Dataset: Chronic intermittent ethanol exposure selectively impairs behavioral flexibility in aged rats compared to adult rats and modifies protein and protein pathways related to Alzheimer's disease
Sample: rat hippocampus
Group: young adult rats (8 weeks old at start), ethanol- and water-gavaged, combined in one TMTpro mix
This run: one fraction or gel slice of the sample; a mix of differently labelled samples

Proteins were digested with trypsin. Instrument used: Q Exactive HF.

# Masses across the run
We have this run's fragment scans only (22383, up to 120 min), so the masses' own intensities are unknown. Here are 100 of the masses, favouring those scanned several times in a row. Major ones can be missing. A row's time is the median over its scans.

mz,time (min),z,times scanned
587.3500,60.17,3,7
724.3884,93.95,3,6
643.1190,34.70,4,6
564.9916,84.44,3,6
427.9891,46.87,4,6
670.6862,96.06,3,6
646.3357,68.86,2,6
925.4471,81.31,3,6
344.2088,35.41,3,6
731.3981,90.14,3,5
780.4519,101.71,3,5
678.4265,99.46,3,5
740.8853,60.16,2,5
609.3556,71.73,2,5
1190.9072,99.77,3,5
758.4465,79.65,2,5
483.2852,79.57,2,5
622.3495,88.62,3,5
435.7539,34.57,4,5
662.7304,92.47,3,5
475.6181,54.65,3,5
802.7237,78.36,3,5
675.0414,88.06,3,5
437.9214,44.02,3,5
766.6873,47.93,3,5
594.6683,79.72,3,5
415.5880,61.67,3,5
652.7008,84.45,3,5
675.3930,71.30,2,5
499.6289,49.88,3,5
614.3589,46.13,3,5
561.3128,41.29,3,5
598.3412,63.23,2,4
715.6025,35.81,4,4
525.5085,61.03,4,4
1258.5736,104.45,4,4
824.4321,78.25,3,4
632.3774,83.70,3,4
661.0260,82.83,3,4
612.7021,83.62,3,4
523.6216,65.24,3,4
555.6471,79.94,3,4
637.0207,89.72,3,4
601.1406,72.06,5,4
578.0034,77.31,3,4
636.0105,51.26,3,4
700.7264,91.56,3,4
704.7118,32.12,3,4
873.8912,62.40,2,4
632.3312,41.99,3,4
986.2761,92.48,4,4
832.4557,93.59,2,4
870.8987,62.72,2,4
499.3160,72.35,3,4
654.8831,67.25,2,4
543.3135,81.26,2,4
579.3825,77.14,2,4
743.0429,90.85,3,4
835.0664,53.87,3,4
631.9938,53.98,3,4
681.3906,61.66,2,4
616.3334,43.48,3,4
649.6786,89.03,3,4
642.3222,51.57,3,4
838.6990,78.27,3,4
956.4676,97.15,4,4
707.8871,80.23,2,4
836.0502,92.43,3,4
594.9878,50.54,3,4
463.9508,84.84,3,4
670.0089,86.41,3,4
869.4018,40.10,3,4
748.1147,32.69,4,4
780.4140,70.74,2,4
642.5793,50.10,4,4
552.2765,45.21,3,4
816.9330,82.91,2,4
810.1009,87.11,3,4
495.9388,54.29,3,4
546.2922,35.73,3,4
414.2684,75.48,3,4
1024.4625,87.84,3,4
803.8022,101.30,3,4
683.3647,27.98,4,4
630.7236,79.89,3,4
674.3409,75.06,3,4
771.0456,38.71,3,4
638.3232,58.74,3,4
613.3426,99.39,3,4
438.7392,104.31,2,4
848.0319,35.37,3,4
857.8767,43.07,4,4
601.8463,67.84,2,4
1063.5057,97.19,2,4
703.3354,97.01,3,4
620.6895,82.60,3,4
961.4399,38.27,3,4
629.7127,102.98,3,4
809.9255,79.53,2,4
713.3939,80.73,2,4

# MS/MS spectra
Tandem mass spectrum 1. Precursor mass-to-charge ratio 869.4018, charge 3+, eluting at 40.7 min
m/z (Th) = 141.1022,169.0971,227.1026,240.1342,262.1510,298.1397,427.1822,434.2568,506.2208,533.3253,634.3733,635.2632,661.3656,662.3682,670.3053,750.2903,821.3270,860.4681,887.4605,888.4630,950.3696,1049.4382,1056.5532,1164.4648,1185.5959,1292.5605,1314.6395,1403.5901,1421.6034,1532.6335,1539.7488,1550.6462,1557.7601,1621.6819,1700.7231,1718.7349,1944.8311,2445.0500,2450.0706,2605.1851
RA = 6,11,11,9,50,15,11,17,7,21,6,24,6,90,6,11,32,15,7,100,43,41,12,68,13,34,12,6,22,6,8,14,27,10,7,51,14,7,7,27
Call: EVEPEPAEEK[TMTpro]DVEADEEDSR, 90%
Ions assigned: 262.1510 is y2, 506.2208 is y4, 635.2632 is y5, 750.2903 is y6, 821.3270 is y7, 950.3696 is y8, 1049.4382 is y9, 1164.4648 is y10, 1557.7601 is b11, 1539.7488 is b11-H2O, 298.1397 is int(EPA), 427.1822 is int(EPAE)

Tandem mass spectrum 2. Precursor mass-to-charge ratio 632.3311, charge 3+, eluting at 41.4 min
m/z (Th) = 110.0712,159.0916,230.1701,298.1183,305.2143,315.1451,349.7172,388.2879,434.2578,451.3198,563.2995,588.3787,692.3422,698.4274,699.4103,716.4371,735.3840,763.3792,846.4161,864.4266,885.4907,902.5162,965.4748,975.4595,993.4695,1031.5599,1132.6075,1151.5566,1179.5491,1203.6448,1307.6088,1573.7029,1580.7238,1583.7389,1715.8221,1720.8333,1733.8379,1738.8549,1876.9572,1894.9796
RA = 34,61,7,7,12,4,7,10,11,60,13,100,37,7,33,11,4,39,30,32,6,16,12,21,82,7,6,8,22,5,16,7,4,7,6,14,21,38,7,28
Call: [TMTpro]-EEEATEWQHK[TMTpro], 99%
Ions assigned: 451.3198 is y1, 588.3787 is y2, 716.4371 is y3, 902.5162 is y4, 1031.5599 is y5, 1132.6075 is y6, 1203.6448 is y7, 434.2578 is b1, 563.2995 is b2, 692.3422 is b3, 763.3792 is b4, 864.4266 is b5, 993.4695 is b6, 1179.5491 is b7, 1307.6088 is b8, 698.4274 is y3-H2O, 699.4103 is y3-NH3, 885.4907 is y4-NH3, 846.4161 is b5-H2O, 975.4595 is b6-H2O, 735.3840 is a4, 965.4748 is a6, 1151.5566 is a7, 1894.9796 is precursor, 315.1451 is int(WQ), 110.0712 is immonium H, 159.0916 is immonium W, 305.2143 is tag ion

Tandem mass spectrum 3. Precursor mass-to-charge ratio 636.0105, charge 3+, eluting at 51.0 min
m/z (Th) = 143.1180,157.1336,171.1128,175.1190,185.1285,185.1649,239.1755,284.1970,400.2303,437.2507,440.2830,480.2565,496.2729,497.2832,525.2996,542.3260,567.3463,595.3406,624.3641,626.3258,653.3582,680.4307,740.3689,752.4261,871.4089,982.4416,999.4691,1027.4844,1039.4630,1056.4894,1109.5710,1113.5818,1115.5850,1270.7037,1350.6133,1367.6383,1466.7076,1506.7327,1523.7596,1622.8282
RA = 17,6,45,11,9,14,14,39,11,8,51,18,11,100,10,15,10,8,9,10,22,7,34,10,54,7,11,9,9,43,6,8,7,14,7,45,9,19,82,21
Call: [TMTpro]-VALVYGQMNEPPGAR, 99%
Ions assigned: 175.1190 is y1, 400.2303 is y4, 497.2832 is y5, 626.3258 is y6, 740.3689 is y7, 871.4089 is y8, 999.4691 is y9, 1056.4894 is y10, 480.2565 is y5-NH3, 982.4416 is y9-NH3, 1039.4630 is y10-NH3, 284.1970 is int(ALV)

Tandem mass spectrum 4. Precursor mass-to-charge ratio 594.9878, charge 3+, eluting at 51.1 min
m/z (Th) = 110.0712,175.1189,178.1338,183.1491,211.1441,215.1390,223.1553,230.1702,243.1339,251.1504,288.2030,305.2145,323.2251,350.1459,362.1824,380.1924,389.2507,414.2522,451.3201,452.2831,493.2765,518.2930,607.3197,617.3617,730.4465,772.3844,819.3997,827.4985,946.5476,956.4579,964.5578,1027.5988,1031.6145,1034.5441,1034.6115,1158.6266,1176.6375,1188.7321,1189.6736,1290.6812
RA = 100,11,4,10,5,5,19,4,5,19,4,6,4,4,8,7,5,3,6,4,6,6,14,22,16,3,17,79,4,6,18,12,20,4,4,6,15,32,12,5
Call: HLEINPDHPIVETLR, 99%
Ions assigned: 175.1189 is y1, 288.2030 is y2, 389.2507 is y3, 518.2930 is y4, 617.3617 is y5, 730.4465 is y6, 827.4985 is y7, 414.2522 is y7++, 964.5578 is y8, 1176.6375 is y10, 1290.6812 is y11, 251.1504 is b2, 380.1924 is b3, 493.2765 is b4, 607.3197 is b5, 819.3997 is b7, 956.4579 is b8, 946.5476 is y8-H2O, 1158.6266 is y10-H2O, 362.1824 is b3-H2O, 223.1553 is a2, 183.1491 is int(PI-CO), 211.1441 is int(PI), 215.1390 is int(TL), 243.1339 is int(LE), 350.1459 is int(PDH), 110.0712 is immonium H

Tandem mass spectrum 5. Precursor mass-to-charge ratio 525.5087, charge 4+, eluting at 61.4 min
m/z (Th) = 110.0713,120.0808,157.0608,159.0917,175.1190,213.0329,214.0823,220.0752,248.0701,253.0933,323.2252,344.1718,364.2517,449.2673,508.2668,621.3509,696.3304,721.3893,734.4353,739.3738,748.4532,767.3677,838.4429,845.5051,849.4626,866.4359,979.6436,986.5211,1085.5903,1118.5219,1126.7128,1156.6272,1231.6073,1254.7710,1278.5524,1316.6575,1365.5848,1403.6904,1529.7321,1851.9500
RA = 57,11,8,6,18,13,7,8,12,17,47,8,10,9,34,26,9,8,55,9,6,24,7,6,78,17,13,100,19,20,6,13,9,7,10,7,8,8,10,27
Call: [TMTpro]-SC[Carbamidomethyl]GSSC[Carbamidomethyl]AVHDLIFWR, 99%
Ions assigned: 175.1190 is y1, 508.2668 is y3, 621.3509 is y4, 734.4353 is y5, 849.4626 is y6, 986.5211 is y7, 1085.5903 is y8, 1156.6272 is y9, 1316.6575 is y10, 1403.6904 is y11, 696.3304 is b4, 1365.5848 is b10, 344.1718 is y2-NH3, 1529.7321 is y13-H2O, 364.2517 is a1, 220.0752 is int(SC[Carbamidomethyl]-CO), 248.0701 is int(SC[Carbamidomethyl]), 253.0933 is int(HD), 110.0713 is immonium H, 120.0808 is immonium F, 159.0917 is immonium W

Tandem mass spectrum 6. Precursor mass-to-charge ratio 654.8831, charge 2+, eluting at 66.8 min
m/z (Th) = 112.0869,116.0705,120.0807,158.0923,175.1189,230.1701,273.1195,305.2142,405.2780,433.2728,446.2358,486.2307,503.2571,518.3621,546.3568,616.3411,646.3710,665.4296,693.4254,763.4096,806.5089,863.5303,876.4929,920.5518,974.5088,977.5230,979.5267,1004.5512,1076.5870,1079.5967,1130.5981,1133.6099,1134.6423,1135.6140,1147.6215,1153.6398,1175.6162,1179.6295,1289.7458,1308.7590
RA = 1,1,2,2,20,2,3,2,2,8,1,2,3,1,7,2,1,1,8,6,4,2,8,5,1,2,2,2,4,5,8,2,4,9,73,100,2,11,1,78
Call: [TMTpro]-QIFLGGVDR, 99%
Ions assigned: 175.1189 is y1, 446.2358 is y4, 503.2571 is y5, 616.3411 is y6, 763.4096 is y7, 876.4929 is y8, 433.2728 is b1, 546.3568 is b2, 693.4254 is b3, 806.5089 is b4, 863.5303 is b5, 920.5518 is b6, 1134.6423 is b8, 158.0923 is y1-NH3, 273.1195 is y2-NH3, 486.2307 is y5-NH3, 405.2780 is a1, 518.3621 is a2, 665.4296 is a3, 646.3710 is precursor-NH3++, 1308.7590 is precursor, 112.0869 is immonium R-NH3, 120.0807 is immonium F, 305.2142 is tag ion

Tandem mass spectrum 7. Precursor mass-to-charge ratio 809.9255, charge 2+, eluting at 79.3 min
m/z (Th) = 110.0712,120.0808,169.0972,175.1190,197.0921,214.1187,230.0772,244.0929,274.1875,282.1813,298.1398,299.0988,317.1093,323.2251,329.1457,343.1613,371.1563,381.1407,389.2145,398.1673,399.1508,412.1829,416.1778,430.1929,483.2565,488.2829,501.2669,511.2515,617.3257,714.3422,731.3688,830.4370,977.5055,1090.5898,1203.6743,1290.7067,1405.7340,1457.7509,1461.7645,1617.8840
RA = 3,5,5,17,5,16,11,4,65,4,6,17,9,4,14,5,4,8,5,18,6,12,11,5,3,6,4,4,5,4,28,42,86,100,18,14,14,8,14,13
Call: VNDSILFVNEVDVR, 99%
Ions assigned: 175.1190 is y1, 274.1875 is y2, 389.2145 is y3, 488.2829 is y4, 617.3257 is y5, 731.3688 is y6, 830.4370 is y7, 977.5055 is y8, 1090.5898 is y9, 1203.6743 is y10, 1290.7067 is y11, 1405.7340 is y12, 214.1187 is b2, 329.1457 is b3, 416.1778 is b4, 714.3422 is y6-NH3, 197.0921 is b2-NH3, 398.1673 is b4-H2O, 399.1508 is b4-NH3, 511.2515 is b5-H2O, 230.0772 is int(ND), 244.0929 is int(NE), 299.0988 is int(NDS-H2O), 317.1093 is int(NDS), 343.1613 is int(VNE), 430.1929 is int(NDSI), 120.0808 is immonium F

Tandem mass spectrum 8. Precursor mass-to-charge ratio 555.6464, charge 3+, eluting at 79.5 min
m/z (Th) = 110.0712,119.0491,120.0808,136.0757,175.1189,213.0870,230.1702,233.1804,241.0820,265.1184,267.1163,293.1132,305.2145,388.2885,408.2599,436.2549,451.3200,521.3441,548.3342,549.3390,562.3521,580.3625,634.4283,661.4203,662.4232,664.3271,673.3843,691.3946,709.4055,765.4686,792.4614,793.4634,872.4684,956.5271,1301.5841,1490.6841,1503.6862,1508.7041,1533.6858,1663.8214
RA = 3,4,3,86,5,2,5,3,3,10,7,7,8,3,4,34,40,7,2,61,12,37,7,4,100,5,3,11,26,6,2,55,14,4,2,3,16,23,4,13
Call: [TMTpro]-MILMYEEK[TMTpro], 99%
Ions assigned: 451.3200 is y1, 580.3625 is y2, 709.4055 is y3, 872.4684 is y4, 436.2549 is b1, 549.3390 is b2, 662.4232 is b3, 793.4634 is b4, 956.5271 is b5, 562.3521 is y2-H2O, 691.3946 is y3-H2O, 408.2599 is a1, 521.3441 is a2, 634.4283 is a3, 765.4686 is a4, 265.1184 is int(YE-CO), 293.1132 is int(YE), 136.0757 is immonium Y, 305.2145 is tag ion

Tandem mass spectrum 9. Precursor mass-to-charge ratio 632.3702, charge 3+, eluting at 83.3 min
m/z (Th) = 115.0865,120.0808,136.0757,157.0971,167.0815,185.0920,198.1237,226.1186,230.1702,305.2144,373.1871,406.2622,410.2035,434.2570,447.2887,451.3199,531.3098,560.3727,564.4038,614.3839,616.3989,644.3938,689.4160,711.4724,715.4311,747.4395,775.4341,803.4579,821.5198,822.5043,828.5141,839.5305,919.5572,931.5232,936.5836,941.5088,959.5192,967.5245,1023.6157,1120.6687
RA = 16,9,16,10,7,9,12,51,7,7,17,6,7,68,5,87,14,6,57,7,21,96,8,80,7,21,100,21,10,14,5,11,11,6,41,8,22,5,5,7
Call: [TMTpro]-EPLMPSPQFIK[TMTpro], 99%
Ions assigned: 451.3199 is y1, 564.4038 is y2, 711.4724 is y3, 839.5305 is y4, 936.5836 is y5, 1023.6157 is y6, 1120.6687 is y7, 434.2570 is b1, 531.3098 is b2, 644.3938 is b3, 775.4341 is b4, 959.5192 is b6, 821.5198 is y4-H2O, 822.5043 is y4-NH3, 919.5572 is y5-NH3, 941.5088 is b6-H2O, 406.2622 is a1, 616.3989 is a3, 747.4395 is a4, 931.5232 is a6, 157.0971 is int(PS-CO), 167.0815 is int(PS-H2O), 185.0920 is int(PS), 198.1237 is int(PQ-CO), 226.1186 is int(PQ), 373.1871 is int(PQF), 410.2035 is int(PSPQ), 120.0808 is immonium F, 305.2144 is tag ion

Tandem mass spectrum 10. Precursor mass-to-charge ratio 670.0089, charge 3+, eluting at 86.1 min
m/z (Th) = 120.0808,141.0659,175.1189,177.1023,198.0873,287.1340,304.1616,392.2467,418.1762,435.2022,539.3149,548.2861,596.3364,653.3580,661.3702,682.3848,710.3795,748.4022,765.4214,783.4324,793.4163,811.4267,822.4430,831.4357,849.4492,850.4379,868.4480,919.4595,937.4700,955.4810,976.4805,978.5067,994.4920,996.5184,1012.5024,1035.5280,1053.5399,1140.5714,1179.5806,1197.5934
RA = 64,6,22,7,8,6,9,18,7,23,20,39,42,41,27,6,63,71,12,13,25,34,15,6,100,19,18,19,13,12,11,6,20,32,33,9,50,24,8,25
Call: [TMTpro]-SFGGGTGSGFTSLLMER, 99%
Ions assigned: 175.1189 is y1, 304.1616 is y2, 435.2022 is y3, 548.2861 is y4, 661.3702 is y5, 748.4022 is y6, 849.4492 is y7, 996.5184 is y8, 1053.5399 is y9, 1140.5714 is y10, 1197.5934 is y11, 392.2467 is b1, 539.3149 is b2, 596.3364 is b3, 653.3580 is b4, 710.3795 is b5, 811.4267 is b6, 868.4480 is b7, 955.4810 is b8, 1012.5024 is b9, 287.1340 is y2-NH3, 418.1762 is y3-NH3, 831.4357 is y7-H2O, 978.5067 is y8-H2O, 1035.5280 is y9-H2O, 1179.5806 is y11-H2O, 793.4163 is b6-H2O, 850.4379 is b7-H2O, 937.4700 is b8-H2O, 994.4920 is b9-H2O, 682.3848 is a5, 783.4324 is a6, 120.0808 is immonium F

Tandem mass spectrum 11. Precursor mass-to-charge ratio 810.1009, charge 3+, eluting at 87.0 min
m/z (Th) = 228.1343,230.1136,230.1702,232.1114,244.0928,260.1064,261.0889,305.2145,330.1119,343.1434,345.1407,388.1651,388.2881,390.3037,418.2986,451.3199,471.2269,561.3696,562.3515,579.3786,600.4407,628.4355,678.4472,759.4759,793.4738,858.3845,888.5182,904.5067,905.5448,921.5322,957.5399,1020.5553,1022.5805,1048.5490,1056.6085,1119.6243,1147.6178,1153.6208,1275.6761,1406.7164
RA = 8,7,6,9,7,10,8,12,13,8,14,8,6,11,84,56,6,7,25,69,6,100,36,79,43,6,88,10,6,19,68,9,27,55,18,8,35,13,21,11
Call: [TMTpro]-LPLMEC[Carbamidomethyl]VQMTQDVQK[TMTpro], 99%
Ions assigned: 451.3199 is y1, 579.3786 is y2, 678.4472 is y3, 793.4738 is y4, 921.5322 is y5, 1022.5805 is y6, 1153.6208 is y7, 418.2986 is b1, 628.4355 is b3, 759.4759 is b4, 888.5182 is b5, 1048.5490 is b6, 1147.6178 is b7, 1275.6761 is b8, 1406.7164 is b9, 561.3696 is y2-H2O, 562.3515 is y2-NH3, 904.5067 is y5-NH3, 390.3037 is a1, 600.4407 is a3, 1020.5553 is a6, 1119.6243 is a7, 228.1343 is int(VQ), 230.1136 is int(TQ), 232.1114 is int(C[Carbamidomethyl]V-CO), 244.0928 is int(QD), 260.1064 is int(C[Carbamidomethyl]V), 261.0889 is int(ME), 345.1407 is int(TQD), 388.1651 is int(C[Carbamidomethyl]VQ), 471.2269 is int(PLME), 305.2145 is tag ion

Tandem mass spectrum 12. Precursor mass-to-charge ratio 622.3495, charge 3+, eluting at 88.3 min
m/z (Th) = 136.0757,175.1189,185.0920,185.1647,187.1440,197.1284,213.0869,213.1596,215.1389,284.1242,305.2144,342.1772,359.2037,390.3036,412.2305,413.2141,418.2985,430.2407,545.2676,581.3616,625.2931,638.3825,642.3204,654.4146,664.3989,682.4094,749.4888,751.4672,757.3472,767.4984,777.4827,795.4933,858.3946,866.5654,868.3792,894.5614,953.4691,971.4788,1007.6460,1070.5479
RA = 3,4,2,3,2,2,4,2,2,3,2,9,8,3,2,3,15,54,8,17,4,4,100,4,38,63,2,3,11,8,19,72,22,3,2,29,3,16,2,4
Call: [TMTpro]-LYTLVLTDPDAPSR, 99%
Ions assigned: 175.1189 is y1, 359.2037 is y3, 430.2407 is y4, 545.2676 is y5, 642.3204 is y6, 757.3472 is y7, 858.3946 is y8, 971.4788 is y9, 1070.5479 is y10, 418.2985 is b1, 581.3616 is b2, 682.4094 is b3, 795.4933 is b4, 894.5614 is b5, 1007.6460 is b6, 342.1772 is y3-NH3, 412.2305 is y4-H2O, 413.2141 is y4-NH3, 625.2931 is y6-NH3, 953.4691 is y9-H2O, 664.3989 is b3-H2O, 777.4827 is b4-H2O, 390.3036 is a1, 654.4146 is a3, 767.4984 is a4, 866.5654 is a5, 185.0920 is int(PS), 185.1647 is int(LV-CO), 187.1440 is int(TL-CO), 197.1284 is int(TL-H2O), 213.0869 is int(DP), 213.1596 is int(LV), 215.1389 is int(TL), 284.1242 is int(PDA), 136.0757 is immonium Y, 305.2144 is tag ion

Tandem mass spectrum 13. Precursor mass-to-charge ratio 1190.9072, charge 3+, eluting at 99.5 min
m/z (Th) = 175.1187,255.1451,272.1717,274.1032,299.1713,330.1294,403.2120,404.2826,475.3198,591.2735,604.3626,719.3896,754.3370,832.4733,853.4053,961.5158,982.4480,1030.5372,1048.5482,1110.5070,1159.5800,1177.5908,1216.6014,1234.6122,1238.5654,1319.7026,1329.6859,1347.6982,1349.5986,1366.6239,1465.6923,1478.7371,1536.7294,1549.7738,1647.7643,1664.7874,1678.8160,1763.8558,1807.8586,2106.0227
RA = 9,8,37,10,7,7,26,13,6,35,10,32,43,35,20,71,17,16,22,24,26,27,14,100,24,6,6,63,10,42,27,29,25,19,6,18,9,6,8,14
Call: [TMTpro]-VAEDLESEGLMAEEVQAVQQQEVYGMMPR, 99%
Ions assigned: 175.1187 is y1, 272.1717 is y2, 403.2120 is y3, 591.2735 is y5, 754.3370 is y6, 853.4053 is y7, 982.4480 is y8, 1110.5070 is y9, 1238.5654 is y10, 1366.6239 is y11, 1465.6923 is y12, 1536.7294 is y13, 1664.7874 is y14, 1763.8558 is y15, 404.2826 is b1, 475.3198 is b2, 604.3626 is b3, 719.3896 is b4, 832.4733 is b5, 961.5158 is b6, 1048.5482 is b7, 1177.5908 is b8, 1234.6122 is b9, 1347.6982 is b10, 1478.7371 is b11, 1549.7738 is b12, 1678.8160 is b13, 1807.8586 is b14, 2106.0227 is b17, 255.1451 is y2-NH3, 1349.5986 is y11-NH3, 1647.7643 is y14-NH3, 1030.5372 is b7-H2O, 1159.5800 is b8-H2O, 1216.6014 is b9-H2O, 1329.6859 is b10-H2O, 1319.7026 is a10, 274.1032 is int(SEG), 299.1713 is int(VQA), 330.1294 is int(AEE)

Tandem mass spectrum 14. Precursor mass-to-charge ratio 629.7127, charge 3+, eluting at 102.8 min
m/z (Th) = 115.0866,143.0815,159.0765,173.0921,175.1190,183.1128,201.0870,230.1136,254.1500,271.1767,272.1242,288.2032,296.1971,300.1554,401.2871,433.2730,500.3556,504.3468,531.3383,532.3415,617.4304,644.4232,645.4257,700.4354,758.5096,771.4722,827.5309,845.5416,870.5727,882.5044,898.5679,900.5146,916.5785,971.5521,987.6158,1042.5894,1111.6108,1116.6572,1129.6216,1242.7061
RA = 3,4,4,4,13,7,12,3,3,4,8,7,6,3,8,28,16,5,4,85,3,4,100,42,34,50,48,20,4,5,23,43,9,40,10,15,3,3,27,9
Call: [TMTpro]-QVLLSAAEAAEVILR, 99%
Ions assigned: 175.1190 is y1, 288.2032 is y2, 401.2871 is y3, 500.3556 is y4, 700.4354 is y6, 771.4722 is y7, 900.5146 is y8, 971.5521 is y9, 1042.5894 is y10, 1129.6216 is y11, 1242.7061 is y12, 433.2730 is b1, 532.3415 is b2, 645.4257 is b3, 758.5096 is b4, 845.5416 is b5, 916.5785 is b6, 987.6158 is b7, 1116.6572 is b8, 271.1767 is y2-NH3, 882.5044 is y8-H2O, 1111.6108 is y11-H2O, 827.5309 is b5-H2O, 898.5679 is b6-H2O, 504.3468 is a2, 617.4304 is a3, 115.0866 is int(AA-CO), 143.0815 is int(AA), 159.0765 is int(SA), 173.0921 is int(AE-CO), 201.0870 is int(AE), 230.1136 is int(SAA), 272.1242 is int(AAE), 300.1554 is int(AEV)

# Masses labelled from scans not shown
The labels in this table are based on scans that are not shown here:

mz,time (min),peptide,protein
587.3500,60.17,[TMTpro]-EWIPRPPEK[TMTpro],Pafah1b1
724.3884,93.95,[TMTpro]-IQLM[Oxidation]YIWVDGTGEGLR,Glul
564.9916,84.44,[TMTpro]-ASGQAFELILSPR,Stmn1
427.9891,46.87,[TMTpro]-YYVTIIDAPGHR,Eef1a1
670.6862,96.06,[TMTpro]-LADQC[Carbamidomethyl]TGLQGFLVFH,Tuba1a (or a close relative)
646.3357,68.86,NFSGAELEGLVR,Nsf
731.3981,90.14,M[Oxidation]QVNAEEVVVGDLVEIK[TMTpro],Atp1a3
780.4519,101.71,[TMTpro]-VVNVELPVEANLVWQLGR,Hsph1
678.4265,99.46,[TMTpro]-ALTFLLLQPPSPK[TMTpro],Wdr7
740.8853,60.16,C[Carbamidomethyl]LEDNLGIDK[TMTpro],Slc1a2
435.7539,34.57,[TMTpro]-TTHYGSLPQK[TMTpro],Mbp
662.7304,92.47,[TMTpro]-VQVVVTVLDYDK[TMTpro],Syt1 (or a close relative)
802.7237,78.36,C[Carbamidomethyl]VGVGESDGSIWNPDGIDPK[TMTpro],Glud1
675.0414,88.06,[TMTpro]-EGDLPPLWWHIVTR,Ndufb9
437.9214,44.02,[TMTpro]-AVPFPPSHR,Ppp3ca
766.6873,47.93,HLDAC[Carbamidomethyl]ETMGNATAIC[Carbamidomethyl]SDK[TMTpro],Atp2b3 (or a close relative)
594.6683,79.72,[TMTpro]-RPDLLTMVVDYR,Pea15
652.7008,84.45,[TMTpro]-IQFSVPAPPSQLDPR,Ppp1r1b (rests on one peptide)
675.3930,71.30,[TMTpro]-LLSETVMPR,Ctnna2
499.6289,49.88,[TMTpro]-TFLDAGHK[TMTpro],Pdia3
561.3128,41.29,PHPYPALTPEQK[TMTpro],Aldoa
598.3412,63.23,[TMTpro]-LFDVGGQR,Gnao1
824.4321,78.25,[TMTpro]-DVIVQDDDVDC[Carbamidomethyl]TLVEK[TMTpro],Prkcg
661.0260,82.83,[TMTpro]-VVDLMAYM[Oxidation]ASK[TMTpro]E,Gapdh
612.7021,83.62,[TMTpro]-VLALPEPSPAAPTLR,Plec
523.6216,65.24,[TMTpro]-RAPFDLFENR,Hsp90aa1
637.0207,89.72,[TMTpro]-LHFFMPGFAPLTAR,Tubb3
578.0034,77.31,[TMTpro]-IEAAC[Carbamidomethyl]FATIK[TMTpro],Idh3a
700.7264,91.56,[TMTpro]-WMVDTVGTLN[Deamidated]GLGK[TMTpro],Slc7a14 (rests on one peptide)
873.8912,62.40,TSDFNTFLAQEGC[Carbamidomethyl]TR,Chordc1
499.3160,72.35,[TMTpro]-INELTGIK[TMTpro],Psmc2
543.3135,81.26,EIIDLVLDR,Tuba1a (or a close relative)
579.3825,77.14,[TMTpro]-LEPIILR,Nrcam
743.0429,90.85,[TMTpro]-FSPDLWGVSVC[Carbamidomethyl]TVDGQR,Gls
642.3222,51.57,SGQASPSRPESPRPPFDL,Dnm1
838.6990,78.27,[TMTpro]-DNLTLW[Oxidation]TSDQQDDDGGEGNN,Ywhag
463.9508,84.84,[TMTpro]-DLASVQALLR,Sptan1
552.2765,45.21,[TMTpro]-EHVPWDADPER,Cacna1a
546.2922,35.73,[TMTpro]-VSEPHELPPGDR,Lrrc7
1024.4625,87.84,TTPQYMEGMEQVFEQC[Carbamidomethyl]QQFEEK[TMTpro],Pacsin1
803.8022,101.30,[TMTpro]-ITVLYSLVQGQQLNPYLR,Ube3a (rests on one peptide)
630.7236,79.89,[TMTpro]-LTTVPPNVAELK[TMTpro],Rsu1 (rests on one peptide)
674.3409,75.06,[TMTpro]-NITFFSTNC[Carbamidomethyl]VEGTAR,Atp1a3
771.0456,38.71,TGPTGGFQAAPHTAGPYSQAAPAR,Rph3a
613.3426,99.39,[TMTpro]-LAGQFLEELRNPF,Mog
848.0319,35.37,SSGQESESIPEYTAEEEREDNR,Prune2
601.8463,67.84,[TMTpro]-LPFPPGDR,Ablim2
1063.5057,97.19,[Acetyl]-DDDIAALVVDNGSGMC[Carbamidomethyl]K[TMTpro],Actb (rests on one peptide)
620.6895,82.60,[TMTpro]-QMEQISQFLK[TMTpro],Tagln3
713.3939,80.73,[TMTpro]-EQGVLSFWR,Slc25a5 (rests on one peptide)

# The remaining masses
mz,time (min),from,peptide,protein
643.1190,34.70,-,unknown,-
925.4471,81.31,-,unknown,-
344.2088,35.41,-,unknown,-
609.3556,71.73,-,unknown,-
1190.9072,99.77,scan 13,[TMTpro]-VAEDLESEGLMAEEVQAVQQQEVYGMMPR,Sptan1
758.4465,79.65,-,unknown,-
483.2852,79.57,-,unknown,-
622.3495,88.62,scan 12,[TMTpro]-LYTLVLTDPDAPSR,Pebp1
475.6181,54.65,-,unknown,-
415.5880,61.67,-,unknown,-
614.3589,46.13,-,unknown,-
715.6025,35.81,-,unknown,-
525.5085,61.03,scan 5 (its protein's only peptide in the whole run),[TMTpro]-SC[Carbamidomethyl]GSSC[Carbamidomethyl]AVHDLIFWR,Rtn3 (or a close relative) (rests on one peptide)
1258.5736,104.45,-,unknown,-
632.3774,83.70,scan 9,[TMTpro]-EPLMPSPQFIK[TMTpro],Tomm70
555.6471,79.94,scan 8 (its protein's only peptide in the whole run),[TMTpro]-MILMYEEK[TMTpro],Aif1 (rests on one peptide)
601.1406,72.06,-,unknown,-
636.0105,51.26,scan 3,[TMTpro]-VALVYGQMNEPPGAR,Atp5f1b
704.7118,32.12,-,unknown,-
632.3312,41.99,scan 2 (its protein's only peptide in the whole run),[TMTpro]-EEEATEWQHK[TMTpro],Rdx (rests on one peptide)
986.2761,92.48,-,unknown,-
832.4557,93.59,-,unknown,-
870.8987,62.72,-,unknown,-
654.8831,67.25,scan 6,[TMTpro]-QIFLGGVDR,Slc25a4
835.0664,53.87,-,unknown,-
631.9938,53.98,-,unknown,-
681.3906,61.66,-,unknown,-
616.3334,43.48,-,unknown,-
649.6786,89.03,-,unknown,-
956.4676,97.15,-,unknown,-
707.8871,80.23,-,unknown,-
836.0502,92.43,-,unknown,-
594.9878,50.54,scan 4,HLEINPDHPIVETLR,Hsp90ab1
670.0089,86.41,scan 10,[TMTpro]-SFGGGTGSGFTSLLMER,Tuba1a (or a close relative)
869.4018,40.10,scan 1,EVEPEPAEEK[TMTpro]DVEADEEDSR,Eif2s2
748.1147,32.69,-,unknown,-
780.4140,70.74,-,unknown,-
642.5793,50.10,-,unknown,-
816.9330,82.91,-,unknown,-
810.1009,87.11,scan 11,[TMTpro]-LPLMEC[Carbamidomethyl]VQMTQDVQK[TMTpro],Pfkp
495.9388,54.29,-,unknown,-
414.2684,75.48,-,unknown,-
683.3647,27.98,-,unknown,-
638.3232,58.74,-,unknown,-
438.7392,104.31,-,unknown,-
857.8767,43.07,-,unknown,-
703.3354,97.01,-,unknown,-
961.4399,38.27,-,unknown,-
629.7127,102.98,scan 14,[TMTpro]-QVLLSAAEAAEVILR,Cct2
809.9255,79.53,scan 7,VNDSILFVNEVDVR,Dlg4

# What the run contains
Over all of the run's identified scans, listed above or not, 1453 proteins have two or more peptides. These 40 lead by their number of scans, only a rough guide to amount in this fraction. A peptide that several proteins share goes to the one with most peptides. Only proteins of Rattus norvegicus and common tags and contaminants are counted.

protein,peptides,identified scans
"Tubulin alpha-1A chain (Tuba1a, P68370) (or a close relative)",24,94
"Tubulin beta-2A chain (Tubb2a, P85108)",22,84
"Clathrin heavy chain 1 (Cltc, P11442)",30,59
"Glyceraldehyde-3-phosphate dehydrogenase (Gapdh, P04797)",14,55
"Spectrin alpha chain, non-erythrocytic 1 (Sptan1, P16086)",27,50
"Hemoglobin subunit beta-1 (Hbb, P02091)",12,50
"Sodium/potassium-transporting ATPase subunit alpha-3 (Atp1a3, P06687)",21,39
"Spectrin beta chain (Sptbn1, A6JQC5)",24,38
"ATP synthase F(1) complex catalytic subunit beta, mitochondrial (Atp5f1b, P10719)",12,38
"Cytoplasmic dynein 1 heavy chain 1 (Dync1h1, P38650)",34,36
"ATP synthase F(1) complex subunit alpha, mitochondrial (Atp5f1a, P15999)",20,35
"Heat shock cognate 71 kDa protein (Hspa8, P63018)",17,35
"Syntaxin-binding protein 1 (Stxbp1, P61765)",9,35
"Synapsin-1 (Syn1, P09951)",16,34
"Tubulin beta-4B chain (Tubb4b, Q6P9T8)",7,34
"Microtubule-associated protein 1A (Map1a, P34926)",19,29
"Actin, cytoplasmic 2 (Actg1, P63259)",16,29
"Protein bassoon (Bsn, O88778)",21,28
"Hexokinase-1 (Hk1, P05708)",11,27
"AP-2 complex subunit beta (Ap2b1, P62944)",15,26
"Fructose-bisphosphate aldolase A (Aldoa, P05065)",10,26
"Vesicle-fusing ATPase (Nsf, Q9QUL6)",17,24
"Tubulin beta-5 chain (Tubb5, P69897)",4,24
"Plasma membrane calcium-transporting ATPase 3 (Atp2b3, Q64568)",9,23
"Dihydropyrimidinase-related protein 1 (Crmp1, Q62950)",6,22
"Plectin (Plec, P30427)",16,21
"Spectrin beta chain, non-erythrocytic 2 (Sptbn2, Q9QWN8)",15,21
"Dynamin-1 (Dnm1, P21575)",13,21
"ADP/ATP translocase 1 (Slc25a4, Q05962)",13,21
"60 kDa heat shock protein, mitochondrial (Hspd1, P63039)",12,21
"Synaptotagmin-1 (Syt1, P21707)",9,21
"Myosin-10 (Myh10, Q9JLT0)",17,20
"Glycogen phosphorylase, brain form (Pygb, P53534)",13,20
"Glutamate dehydrogenase 1, mitochondrial (Glud1, P10860)",11,20
"Excitatory amino acid transporter 2 (Slc1a2, P31596)",7,20
"Neurofilament medium polypeptide (Nefm, P12839)",15,19
"Cytoplasmic FMR1-interacting protein (Cyfip2, A0A0G2JT63)",13,19
"Albumin (Alb, P02770)",12,19
"ATP-dependent 6-phosphofructokinase, platelet type (Pfkp, P47860)",9,19
"Protein kinase C and casein kinase substrate in neurons protein 1 (Pacsin1, Q9Z0W5)",8,19